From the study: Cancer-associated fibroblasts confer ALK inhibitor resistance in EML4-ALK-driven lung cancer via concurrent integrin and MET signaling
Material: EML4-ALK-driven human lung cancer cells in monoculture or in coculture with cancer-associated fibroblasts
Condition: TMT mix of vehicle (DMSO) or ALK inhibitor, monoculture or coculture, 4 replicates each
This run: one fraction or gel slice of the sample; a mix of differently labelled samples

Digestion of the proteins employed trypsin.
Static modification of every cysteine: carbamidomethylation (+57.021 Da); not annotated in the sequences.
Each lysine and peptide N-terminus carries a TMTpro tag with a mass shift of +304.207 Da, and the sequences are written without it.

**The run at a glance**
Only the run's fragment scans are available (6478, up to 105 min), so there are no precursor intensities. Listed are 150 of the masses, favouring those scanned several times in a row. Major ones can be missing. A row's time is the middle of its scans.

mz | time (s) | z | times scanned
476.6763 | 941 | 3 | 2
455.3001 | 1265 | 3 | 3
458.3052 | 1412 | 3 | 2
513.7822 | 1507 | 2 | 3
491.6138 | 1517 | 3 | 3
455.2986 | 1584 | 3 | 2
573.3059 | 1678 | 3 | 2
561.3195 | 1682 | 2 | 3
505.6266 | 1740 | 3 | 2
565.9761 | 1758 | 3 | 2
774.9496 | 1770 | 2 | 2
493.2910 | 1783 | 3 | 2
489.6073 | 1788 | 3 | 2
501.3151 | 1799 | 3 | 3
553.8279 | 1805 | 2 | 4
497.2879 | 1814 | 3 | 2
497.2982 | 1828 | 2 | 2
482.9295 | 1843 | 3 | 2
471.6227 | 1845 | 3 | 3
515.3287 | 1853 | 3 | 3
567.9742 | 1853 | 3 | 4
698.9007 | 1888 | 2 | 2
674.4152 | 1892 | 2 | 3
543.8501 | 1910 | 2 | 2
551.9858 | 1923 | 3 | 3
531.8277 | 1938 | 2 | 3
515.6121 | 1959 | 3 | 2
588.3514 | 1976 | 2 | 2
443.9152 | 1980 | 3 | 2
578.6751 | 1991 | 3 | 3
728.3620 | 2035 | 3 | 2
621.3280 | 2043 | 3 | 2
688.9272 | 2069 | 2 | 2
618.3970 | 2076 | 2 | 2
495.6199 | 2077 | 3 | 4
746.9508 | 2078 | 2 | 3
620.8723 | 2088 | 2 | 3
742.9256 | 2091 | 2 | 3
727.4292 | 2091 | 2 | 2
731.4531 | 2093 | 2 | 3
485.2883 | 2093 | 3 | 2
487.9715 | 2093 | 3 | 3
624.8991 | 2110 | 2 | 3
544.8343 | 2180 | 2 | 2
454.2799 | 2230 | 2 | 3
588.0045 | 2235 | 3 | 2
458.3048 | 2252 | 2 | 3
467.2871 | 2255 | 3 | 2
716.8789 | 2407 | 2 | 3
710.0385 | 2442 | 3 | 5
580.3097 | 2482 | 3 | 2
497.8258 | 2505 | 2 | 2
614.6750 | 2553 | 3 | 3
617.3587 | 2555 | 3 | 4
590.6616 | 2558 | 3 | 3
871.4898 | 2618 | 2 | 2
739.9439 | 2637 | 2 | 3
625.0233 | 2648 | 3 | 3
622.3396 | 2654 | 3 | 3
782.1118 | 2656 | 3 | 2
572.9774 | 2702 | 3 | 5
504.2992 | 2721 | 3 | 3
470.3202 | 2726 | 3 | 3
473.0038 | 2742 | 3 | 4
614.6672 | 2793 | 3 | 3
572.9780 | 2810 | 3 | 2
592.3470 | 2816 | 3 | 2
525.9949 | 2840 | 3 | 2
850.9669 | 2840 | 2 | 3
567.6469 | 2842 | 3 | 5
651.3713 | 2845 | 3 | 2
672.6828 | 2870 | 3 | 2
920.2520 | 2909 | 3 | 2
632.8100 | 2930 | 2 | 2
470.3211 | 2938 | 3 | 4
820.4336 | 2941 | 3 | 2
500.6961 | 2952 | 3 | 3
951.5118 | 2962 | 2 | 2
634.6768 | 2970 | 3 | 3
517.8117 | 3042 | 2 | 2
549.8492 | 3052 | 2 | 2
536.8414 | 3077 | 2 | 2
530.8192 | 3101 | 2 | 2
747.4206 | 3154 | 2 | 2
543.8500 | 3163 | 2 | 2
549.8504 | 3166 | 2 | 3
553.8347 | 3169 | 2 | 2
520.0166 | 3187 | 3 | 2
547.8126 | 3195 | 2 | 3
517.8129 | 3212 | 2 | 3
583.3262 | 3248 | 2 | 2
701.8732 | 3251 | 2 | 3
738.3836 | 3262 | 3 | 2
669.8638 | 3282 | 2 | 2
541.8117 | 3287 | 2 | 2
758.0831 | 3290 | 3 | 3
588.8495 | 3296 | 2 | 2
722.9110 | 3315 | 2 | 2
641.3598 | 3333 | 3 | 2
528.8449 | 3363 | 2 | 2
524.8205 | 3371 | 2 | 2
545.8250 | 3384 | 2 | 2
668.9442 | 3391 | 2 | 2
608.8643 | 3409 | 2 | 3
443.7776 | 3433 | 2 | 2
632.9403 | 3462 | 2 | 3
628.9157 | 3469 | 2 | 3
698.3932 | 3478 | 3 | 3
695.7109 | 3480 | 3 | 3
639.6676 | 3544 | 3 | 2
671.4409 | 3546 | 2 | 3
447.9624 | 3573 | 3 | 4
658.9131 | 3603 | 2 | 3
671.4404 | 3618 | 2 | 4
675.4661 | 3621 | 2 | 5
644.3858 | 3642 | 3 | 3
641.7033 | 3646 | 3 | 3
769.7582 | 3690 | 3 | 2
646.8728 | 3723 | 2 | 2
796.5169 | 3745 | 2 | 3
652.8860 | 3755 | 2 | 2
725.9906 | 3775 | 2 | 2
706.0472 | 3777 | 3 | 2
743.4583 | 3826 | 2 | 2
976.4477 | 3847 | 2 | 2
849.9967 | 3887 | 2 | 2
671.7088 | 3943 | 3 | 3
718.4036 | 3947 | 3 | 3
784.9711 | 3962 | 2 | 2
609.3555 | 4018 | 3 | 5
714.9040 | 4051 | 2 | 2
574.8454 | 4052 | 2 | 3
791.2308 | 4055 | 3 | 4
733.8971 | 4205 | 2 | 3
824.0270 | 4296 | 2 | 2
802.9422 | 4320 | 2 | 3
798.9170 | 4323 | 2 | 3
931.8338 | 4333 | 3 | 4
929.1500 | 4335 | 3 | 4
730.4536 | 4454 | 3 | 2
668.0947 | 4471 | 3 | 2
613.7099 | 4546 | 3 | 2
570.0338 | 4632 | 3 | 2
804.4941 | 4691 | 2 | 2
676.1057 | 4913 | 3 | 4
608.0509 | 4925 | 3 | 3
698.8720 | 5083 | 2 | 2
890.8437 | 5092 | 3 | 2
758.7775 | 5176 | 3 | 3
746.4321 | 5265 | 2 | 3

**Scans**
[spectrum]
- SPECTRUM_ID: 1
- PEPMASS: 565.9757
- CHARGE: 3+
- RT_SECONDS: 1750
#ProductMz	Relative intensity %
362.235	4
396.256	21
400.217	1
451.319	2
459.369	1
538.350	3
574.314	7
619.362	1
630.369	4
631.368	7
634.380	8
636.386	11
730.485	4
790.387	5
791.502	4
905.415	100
Possible peptides: {"GPDTDDPRSK": "almost certain"}
Source protein: Protein kinase C alpha type (PRKCA, P17252)
Annotated peaks:
* 905.42 = b6+
* 396.26 = y4++
* 574.31 = b3+
* 790.39 = b5+
* 791.50 = y4+
* 362.24 = b1+
* 538.35 = y2+
* 451.32 = y1+

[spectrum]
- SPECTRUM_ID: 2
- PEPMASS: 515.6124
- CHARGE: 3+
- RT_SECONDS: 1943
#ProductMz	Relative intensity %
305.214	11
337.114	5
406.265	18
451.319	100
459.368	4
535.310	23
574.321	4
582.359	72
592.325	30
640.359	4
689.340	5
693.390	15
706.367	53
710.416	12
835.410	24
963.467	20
Possible peptides: {"TEGNEQMK": "almost certain"}
Source protein: Small glutamine-rich tetratricopeptide repeat-containing protein alpha (SGTA, O43765)
Annotated peaks:
* 451.32 = y1+
* 582.36 = y2+
* 706.37 = b4+
* 592.33 = b3+
* 835.41 = b5+
* 963.47 = b6+
* 406.27 = b1+
* 693.39 = y3-NH3+
* 710.42 = y3+
* 305.21 = whole tag
* 689.34 = b4-NH3+

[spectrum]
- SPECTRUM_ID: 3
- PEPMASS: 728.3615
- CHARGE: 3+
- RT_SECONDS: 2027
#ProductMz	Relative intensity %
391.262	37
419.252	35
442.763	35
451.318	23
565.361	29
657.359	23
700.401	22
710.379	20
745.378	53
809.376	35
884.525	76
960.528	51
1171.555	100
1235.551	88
Possible peptides: {"NM[Oxidation]QDM[Oxidation]VEDYRNK": "almost certain"}
Source protein: Keratin, type II cytoskeletal 1 (KRT1, P04264) (or a close relative), a common contaminant
Annotated peaks:
* 1235.55 = b8-CH4SO+
* 884.53 = y4+
* 745.38 = b4-CH4SO+
* 391.26 = a1+
* 809.38 = b4+
* 419.25 = b1+
* 442.76 = y4++
* 565.36 = y2+
* 451.32 = y1+

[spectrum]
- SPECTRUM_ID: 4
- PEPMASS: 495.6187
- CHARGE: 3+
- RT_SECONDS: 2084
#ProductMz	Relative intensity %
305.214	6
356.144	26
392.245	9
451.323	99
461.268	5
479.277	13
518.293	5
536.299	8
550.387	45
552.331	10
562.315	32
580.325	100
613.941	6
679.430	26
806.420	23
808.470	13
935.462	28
Possible peptides: {"SSTPEEVK": "almost certain"}
Source protein: Cofilin-1 (CFL1, P23528)
Annotated peaks:
* 580.33 = b3+
* 451.32 = y1+
* 550.39 = y2+
* 562.32 = b3-H2O+
* 935.46 = b6+
* 679.43 = y3+
* 356.14 = int. PEE
* 806.42 = b5+
* 808.47 = y4+
* 479.28 = b2+
* 552.33 = a3+
* 392.25 = b1+
* 305.21 = whole tag
* 461.27 = b2-H2O+

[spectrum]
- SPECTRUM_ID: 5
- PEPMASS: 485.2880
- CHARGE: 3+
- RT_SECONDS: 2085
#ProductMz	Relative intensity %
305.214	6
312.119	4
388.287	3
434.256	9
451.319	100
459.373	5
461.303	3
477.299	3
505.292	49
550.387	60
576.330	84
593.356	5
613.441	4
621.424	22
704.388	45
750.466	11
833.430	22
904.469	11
Possible peptides: {"EAAQEAVK": "almost certain"}
Source protein: Heterogeneous nuclear ribonucleoprotein Q (SYNCRIP, O60506) (or a close relative)
Annotated peaks:
* 451.32 = y1+
* 576.33 = b3+
* 550.39 = y2+
* 505.29 = b2+
* 704.39 = b4+
* 621.42 = y3+
* 833.43 = b5+
* 904.47 = b6+
* 750.47 = y4+
* 434.26 = b1+
* 305.21 = whole tag
* 477.30 = a2+

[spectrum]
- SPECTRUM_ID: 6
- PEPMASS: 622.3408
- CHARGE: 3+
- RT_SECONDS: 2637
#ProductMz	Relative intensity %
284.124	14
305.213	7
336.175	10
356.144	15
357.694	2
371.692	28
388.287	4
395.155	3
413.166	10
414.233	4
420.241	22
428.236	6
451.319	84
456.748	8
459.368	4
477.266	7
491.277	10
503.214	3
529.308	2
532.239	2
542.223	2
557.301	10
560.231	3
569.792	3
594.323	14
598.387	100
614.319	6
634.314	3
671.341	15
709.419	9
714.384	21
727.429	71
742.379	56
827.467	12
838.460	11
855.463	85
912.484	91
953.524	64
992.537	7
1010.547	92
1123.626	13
Possible peptides: {"DHGGALGPEEFK": "almost certain"}
Source protein: Alpha-actinin-4 (ACTN4, O43707)
Annotated peaks:
* 598.39 = y2+
* 1010.55 = y6+
* 912.48 = b7+
* 855.46 = b6+
* 451.32 = y1+
* 727.43 = y3+
* 953.52 = y5+
* 742.38 = b5+
* 371.69 = b5++
* 420.24 = b1+
* 714.38 = y11-H2O++
* 356.14 = int. PEE
* 671.34 = b4+
* 284.12 = int. GPE
* 1123.63 = y7+
* 827.47 = a6+
* 838.46 = y4-H2O+
* 336.18 = b4++
* 413.17 = int. GPEE
* 557.30 = b2+
* 709.42 = y3-H2O+
* 456.75 = b7++
* 305.21 = whole tag
* 477.27 = y5++
* 992.54 = y6-H2O+
* 614.32 = b3+
* 428.24 = b6++
* 503.21 = int. PEEF
* 569.79 = b9++
* 634.31 = b10++
* 529.31 = a2+

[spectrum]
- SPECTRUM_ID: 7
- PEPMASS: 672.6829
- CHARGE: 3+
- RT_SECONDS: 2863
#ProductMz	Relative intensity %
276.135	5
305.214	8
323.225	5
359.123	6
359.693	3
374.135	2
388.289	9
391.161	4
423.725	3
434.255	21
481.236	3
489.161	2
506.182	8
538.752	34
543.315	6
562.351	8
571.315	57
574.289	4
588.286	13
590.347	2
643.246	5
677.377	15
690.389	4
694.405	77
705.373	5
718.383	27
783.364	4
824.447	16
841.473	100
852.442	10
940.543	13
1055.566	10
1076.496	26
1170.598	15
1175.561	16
Possible peptides: {"EHFQDDVFNEK": "almost certain"}
Source protein: Nicotinamide phosphoribosyltransferase (NAMPT, P43490)
Annotated peaks:
* 841.47 = y4+
* 694.41 = y3+
* 571.32 = b2+
* 538.75 = b6++
* 718.38 = b3+
* 1076.50 = b6+
* 434.26 = b1+
* 824.45 = y4-NH3+
* 1175.56 = b7+
* 1170.60 = y7+
* 677.38 = y3-NH3+
* 940.54 = y5+
* 588.29 = b7++
* 1055.57 = y6+
* 562.35 = y2-H2O+
* 305.21 = whole tag
* 543.32 = a2+
* 276.14 = int. FQ
* 783.36 = b10++
* 690.39 = a3+
* 391.16 = int. FQD
* 359.69 = b3++
* 423.73 = b4++
* 481.24 = b5++

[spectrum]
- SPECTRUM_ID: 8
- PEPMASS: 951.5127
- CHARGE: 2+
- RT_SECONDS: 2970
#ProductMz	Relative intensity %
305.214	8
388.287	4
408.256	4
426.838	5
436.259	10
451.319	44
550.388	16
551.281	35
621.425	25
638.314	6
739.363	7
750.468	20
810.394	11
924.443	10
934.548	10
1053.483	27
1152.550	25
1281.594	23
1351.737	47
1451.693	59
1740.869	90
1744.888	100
Possible peptides: {"MDSTANEVEAVK": "almost certain"}
Source protein: Protein disulfide-isomerase (P4HB, P07237)
Annotated peaks:
* 1451.69 = b11+
* 1351.74 = y10+
* 451.32 = y1+
* 551.28 = b2+
* 1053.48 = b7+
* 621.43 = y3+
* 1152.55 = b8+
* 1281.59 = b9+
* 750.47 = y4+
* 550.39 = y2+
* 810.39 = b5+
* 924.44 = b6+
* 436.26 = b1+
* 305.21 = whole tag
* 739.36 = b4+
* 638.31 = b3+
* 408.26 = a1+

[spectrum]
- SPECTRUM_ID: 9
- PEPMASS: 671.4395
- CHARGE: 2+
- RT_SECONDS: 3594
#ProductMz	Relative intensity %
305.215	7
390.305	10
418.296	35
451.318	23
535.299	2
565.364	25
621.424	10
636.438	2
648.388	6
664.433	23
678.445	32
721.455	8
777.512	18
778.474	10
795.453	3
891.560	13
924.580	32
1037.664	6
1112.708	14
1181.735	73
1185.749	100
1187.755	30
Possible peptides: {"LFVGGLK": "about even", "IFVGGIK": "less likely", "LFVGGIK": "less likely"}
Source protein: Heterogeneous nuclear ribonucleoprotein A0 (HNRNPA0, Q13151) (or a close relative)
Annotated peaks (best match):
* 418.30 = b1+
* 924.58 = y6+
* 678.45 = y4+
* 565.36 = b2+
* 451.32 = y1+
* 664.43 = b3+
* 777.51 = y5+
* 891.56 = b6+
* 390.31 = a1+
* 621.42 = y3+
* 778.47 = b5+
* 721.46 = b4+
* 305.22 = whole tag
* 636.44 = a3+

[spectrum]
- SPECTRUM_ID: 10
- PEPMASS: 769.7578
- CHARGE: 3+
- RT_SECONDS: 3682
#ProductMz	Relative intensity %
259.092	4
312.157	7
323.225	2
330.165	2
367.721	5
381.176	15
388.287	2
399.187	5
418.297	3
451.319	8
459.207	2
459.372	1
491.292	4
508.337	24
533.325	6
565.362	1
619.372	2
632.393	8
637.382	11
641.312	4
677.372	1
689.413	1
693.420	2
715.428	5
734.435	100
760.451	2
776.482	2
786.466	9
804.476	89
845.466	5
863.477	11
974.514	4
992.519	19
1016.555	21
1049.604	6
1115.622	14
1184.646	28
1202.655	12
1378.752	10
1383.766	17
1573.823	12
Possible peptides: {"IDVTAPDVSIEEPEGK": "almost certain"}
Source protein: Neuroblast differentiation-associated protein AHNAK (AHNAK, Q09666)
Annotated peaks:
* 734.44 = y4+
* 804.48 = b5+
* 1184.65 = b9-H2O+
* 508.34 = y2+
* 1016.56 = b7+
* 992.52 = y6+
* 1115.62 = b8+
* 1202.66 = b9+
* 1573.82 = b12+
* 863.48 = y5+
* 637.38 = y3+
* 786.47 = b5-H2O+
* 632.39 = b3+
* 451.32 = y1+
* 312.16 = int. PDV
* 533.33 = b2+
* 367.72 = y4++
* 399.19 = int. PDVS
* 715.43 = b4-H2O+
* 845.47 = y5-H2O+
* 974.51 = y6-H2O+
* 641.31 = int. PDVSIE
* 259.09 = int. EE
* 418.30 = b1+
* 330.17 = int. SIE
* 619.37 = y3-H2O+
* 459.21 = int. SIEE
* 776.48 = a5+

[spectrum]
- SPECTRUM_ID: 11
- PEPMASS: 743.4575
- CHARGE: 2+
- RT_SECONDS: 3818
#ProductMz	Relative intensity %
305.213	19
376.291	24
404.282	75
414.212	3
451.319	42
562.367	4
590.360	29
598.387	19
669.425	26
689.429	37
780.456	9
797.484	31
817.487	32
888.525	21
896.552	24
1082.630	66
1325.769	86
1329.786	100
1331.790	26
Possible peptides: {"VWVQAFK": "almost certain"}
Source protein: Lysosome-associated membrane glycoprotein 1 (LAMP1, P11279)
Annotated peaks:
* 404.28 = b1+
* 1082.63 = y6+
* 451.32 = y1+
* 689.43 = b3+
* 817.49 = b4+
* 797.48 = y4+
* 590.36 = b2+
* 669.43 = y3+
* 896.55 = y5+
* 376.29 = a1+
* 888.53 = b5+
* 305.21 = whole tag
* 598.39 = y2+
* 780.46 = y4-NH3+
* 562.37 = a2+
* 414.21 = int. WVQ

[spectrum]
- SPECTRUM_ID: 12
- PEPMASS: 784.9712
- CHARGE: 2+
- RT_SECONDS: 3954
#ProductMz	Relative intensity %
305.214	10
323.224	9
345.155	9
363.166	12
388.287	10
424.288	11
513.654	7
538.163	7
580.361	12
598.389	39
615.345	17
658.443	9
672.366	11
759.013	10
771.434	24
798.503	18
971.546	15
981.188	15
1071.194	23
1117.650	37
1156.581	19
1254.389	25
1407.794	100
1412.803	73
Possible peptides: {"FYGVTVFK": "almost certain"}
Source protein: Prolyl 3-hydroxylase 1 (P3H1, Q32P28)
Annotated peaks:
* 598.39 = y2+
* 1117.65 = y7+
* 771.43 = b4+
* 798.50 = y4+
* 615.35 = b2+
* 971.55 = b6+
* 672.37 = b3+
* 424.29 = a1+
* 305.21 = whole tag

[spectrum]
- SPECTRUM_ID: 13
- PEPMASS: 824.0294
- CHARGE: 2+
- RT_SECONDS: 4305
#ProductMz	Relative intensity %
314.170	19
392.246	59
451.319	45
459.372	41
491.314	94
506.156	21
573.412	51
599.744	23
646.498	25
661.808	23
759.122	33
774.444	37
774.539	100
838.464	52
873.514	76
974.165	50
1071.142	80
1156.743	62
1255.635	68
Possible peptides: {"SVPWVPILK": "almost certain"}
Source protein: Sialin (SLC17A5, Q9NRA2)
Annotated peaks:
* 774.54 = y4+
* 491.31 = b2+
* 873.51 = b5+
* 1156.74 = y7+
* 392.25 = b1+
* 451.32 = y1+
* 774.44 = b4+

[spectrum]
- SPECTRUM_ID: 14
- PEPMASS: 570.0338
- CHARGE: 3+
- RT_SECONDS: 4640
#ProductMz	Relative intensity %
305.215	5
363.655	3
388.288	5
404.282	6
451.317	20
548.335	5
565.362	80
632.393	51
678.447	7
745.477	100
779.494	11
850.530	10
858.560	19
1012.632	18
Possible peptides: {"VLDIIATINK": "almost certain"}
Source protein: Beta-hexosaminidase subunit beta (HEXB, P07686)
Annotated peaks:
* 745.48 = b4+
* 565.36 = y2+
* 632.39 = b3+
* 451.32 = y1+
* 858.56 = b5+
* 1012.63 = b7-H2O+
* 779.49 = y4+
* 850.53 = y5+
* 678.45 = y3+
* 404.28 = b1+
* 305.22 = whole tag
* 548.34 = y2-NH3+

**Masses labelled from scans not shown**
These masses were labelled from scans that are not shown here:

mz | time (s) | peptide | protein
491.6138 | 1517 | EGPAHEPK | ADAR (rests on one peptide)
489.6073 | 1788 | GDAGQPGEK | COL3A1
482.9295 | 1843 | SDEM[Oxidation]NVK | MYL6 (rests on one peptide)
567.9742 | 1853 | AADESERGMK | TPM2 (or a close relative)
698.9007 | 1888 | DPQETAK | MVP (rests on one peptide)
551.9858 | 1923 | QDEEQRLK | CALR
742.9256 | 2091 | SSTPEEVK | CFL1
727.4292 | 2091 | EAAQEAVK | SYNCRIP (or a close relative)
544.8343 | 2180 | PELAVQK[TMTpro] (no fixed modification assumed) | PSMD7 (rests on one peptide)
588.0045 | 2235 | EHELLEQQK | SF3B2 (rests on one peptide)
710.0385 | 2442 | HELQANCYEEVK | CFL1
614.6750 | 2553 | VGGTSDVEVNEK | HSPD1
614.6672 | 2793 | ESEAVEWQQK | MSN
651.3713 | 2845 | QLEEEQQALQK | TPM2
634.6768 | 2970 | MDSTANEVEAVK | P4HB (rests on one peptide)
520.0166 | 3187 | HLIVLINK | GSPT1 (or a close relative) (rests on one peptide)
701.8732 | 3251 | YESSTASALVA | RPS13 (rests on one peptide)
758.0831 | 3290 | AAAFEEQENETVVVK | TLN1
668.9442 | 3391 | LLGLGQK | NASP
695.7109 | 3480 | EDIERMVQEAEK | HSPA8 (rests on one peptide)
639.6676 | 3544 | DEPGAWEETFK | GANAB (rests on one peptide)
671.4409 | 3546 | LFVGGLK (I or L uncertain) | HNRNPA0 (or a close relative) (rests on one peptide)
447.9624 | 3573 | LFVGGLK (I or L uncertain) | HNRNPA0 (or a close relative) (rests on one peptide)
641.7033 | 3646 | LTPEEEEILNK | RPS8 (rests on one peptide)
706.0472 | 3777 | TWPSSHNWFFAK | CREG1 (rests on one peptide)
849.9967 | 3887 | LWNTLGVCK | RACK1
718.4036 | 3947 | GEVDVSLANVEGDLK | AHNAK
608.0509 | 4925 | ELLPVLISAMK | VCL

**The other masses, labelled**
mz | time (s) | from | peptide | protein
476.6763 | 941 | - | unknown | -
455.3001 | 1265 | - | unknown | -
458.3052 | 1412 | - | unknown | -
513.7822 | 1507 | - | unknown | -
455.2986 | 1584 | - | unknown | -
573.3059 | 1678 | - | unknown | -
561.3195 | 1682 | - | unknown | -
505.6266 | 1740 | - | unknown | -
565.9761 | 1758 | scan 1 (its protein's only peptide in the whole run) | GPDTDDPRSK | PRKCA (rests on one peptide)
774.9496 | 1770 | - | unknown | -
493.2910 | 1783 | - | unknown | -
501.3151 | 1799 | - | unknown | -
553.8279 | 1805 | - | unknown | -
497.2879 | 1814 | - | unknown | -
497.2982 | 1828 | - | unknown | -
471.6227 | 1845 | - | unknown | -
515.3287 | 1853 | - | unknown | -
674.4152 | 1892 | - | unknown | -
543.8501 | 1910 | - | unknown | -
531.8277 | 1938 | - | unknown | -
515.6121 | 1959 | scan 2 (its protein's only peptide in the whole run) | TEGNEQMK | SGTA (rests on one peptide)
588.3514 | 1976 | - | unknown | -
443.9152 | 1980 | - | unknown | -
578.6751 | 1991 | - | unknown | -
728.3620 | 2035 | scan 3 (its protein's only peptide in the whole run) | NM[Oxidation]QDM[Oxidation]VEDYRNK | KRT1 (or a close relative), a contaminant (rests on one peptide)
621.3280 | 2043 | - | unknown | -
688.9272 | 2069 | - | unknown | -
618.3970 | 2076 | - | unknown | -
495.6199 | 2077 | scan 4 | SSTPEEVK | CFL1
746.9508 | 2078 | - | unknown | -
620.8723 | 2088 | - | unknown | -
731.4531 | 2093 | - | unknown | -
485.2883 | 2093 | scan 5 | EAAQEAVK | SYNCRIP (or a close relative)
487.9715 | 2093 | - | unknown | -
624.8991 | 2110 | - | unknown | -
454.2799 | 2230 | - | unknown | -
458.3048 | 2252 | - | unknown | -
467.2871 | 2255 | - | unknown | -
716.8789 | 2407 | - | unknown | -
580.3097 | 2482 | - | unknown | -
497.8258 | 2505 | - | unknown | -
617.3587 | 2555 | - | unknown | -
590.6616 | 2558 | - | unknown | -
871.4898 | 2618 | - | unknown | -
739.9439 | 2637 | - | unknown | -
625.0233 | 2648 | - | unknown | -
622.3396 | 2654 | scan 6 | DHGGALGPEEFK | ACTN4
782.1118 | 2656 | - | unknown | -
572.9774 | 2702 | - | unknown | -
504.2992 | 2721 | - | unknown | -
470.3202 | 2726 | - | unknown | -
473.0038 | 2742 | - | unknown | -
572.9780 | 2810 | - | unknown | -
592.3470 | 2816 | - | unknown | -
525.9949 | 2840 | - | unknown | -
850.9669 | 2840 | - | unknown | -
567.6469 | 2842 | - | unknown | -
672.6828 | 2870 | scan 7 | EHFQDDVFNEK | NAMPT
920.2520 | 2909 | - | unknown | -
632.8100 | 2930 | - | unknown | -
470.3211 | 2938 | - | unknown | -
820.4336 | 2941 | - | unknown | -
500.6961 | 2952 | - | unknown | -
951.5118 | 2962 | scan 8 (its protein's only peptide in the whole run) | MDSTANEVEAVK | P4HB (rests on one peptide)
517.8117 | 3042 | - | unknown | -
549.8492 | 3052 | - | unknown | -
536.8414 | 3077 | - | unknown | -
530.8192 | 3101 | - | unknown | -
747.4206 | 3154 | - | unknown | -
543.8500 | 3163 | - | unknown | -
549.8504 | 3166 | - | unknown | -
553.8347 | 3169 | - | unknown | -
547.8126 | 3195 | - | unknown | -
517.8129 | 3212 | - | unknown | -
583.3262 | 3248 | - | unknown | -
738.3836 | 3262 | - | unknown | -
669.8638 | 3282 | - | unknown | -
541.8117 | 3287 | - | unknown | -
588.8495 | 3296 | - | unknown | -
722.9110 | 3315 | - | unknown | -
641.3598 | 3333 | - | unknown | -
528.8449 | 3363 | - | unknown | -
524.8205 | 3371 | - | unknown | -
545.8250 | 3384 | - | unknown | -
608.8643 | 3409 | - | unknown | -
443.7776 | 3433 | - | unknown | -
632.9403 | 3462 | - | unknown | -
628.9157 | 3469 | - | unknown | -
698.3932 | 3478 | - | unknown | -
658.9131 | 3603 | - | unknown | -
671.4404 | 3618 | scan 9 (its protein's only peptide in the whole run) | LFVGGLK (I or L uncertain) | HNRNPA0 (or a close relative) (rests on one peptide)
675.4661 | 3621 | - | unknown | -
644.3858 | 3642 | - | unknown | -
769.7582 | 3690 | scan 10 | IDVTAPDVSIEEPEGK | AHNAK
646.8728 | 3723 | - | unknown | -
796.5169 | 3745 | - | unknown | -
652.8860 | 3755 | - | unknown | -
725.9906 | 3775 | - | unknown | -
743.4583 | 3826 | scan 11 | VWVQAFK | LAMP1
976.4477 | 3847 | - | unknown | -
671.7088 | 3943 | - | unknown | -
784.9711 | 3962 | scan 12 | FYGVTVFK | P3H1
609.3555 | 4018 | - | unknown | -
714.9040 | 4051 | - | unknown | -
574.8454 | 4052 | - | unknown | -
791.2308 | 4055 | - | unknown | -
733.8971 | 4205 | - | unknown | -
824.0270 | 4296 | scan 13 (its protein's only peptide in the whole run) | SVPWVPILK | SLC17A5 (rests on one peptide)
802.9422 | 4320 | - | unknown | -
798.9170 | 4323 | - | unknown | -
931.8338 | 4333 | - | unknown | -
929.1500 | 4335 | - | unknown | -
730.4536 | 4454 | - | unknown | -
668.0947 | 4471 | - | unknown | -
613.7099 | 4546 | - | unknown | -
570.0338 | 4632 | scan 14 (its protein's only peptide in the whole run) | VLDIIATINK | HEXB (rests on one peptide)
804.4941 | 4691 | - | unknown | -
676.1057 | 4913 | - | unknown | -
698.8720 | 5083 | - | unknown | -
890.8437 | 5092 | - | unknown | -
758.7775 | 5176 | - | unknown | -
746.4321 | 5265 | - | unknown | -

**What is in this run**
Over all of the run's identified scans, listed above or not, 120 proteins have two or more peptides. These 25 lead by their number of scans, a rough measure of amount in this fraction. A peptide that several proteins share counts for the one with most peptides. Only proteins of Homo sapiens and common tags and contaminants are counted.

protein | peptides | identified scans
Neuroblast differentiation-associated protein AHNAK (AHNAK, Q09666) | 14 | 23
Cofilin-1 (CFL1, P23528) | 2 | 11
Tropomyosin beta chain (TPM2, P07951) | 4 | 10
Brain acid soluble protein 1 (BASP1, P80723) | 3 | 9
Ras GTPase-activating-like protein IQGAP1 (IQGAP1, P46940) | 5 | 8
Talin-1 (TLN1, Q9Y490) | 3 | 8
Moesin (MSN, P26038) | 2 | 7
Vinculin (VCL, P18206) | 2 | 7
DNA-dependent protein kinase catalytic subunit (PRKDC, P78527) | 4 | 6
Early endosome antigen 1 (EEA1, Q15075) | 4 | 6
Bifunctional glutamate/proline--tRNA ligase (EPRS1, P07814) | 3 | 6
ATP synthase F(1) complex subunit beta, mitochondrial (ATP5F1B, P06576) | 2 | 6
Annexin A6 (ANXA6, P08133) | 2 | 6
Ribosome-binding protein 1 (RRBP1, Q9P2E9) | 2 | 6
Rho-associated protein kinase 2 (ROCK2, O75116) | 3 | 5
Microtubule-associated protein 1B (MAP1B, P46821) | 3 | 5
Protein disulfide-isomerase A4 (PDIA4, P13667) | 3 | 5
Heterogeneous nuclear ribonucleoprotein Q (SYNCRIP, O60506) (or a close relative) | 2 | 5
Lysosome-associated membrane glycoprotein 1 (LAMP1, P11279) | 2 | 5
Small ribosomal subunit protein RACK1 (RACK1, P63244) | 2 | 5
Alpha-actinin-4 (ACTN4, O43707) | 2 | 5
60 kDa heat shock protein, mitochondrial (HSPD1, P10809) | 2 | 5
Glutamate dehydrogenase 1, mitochondrial (GLUD1, P00367) | 2 | 5
Elongation factor 2 (EEF2, P13639) | 2 | 5
Prolyl 3-hydroxylase 1 (P3H1, Q32P28) | 2 | 5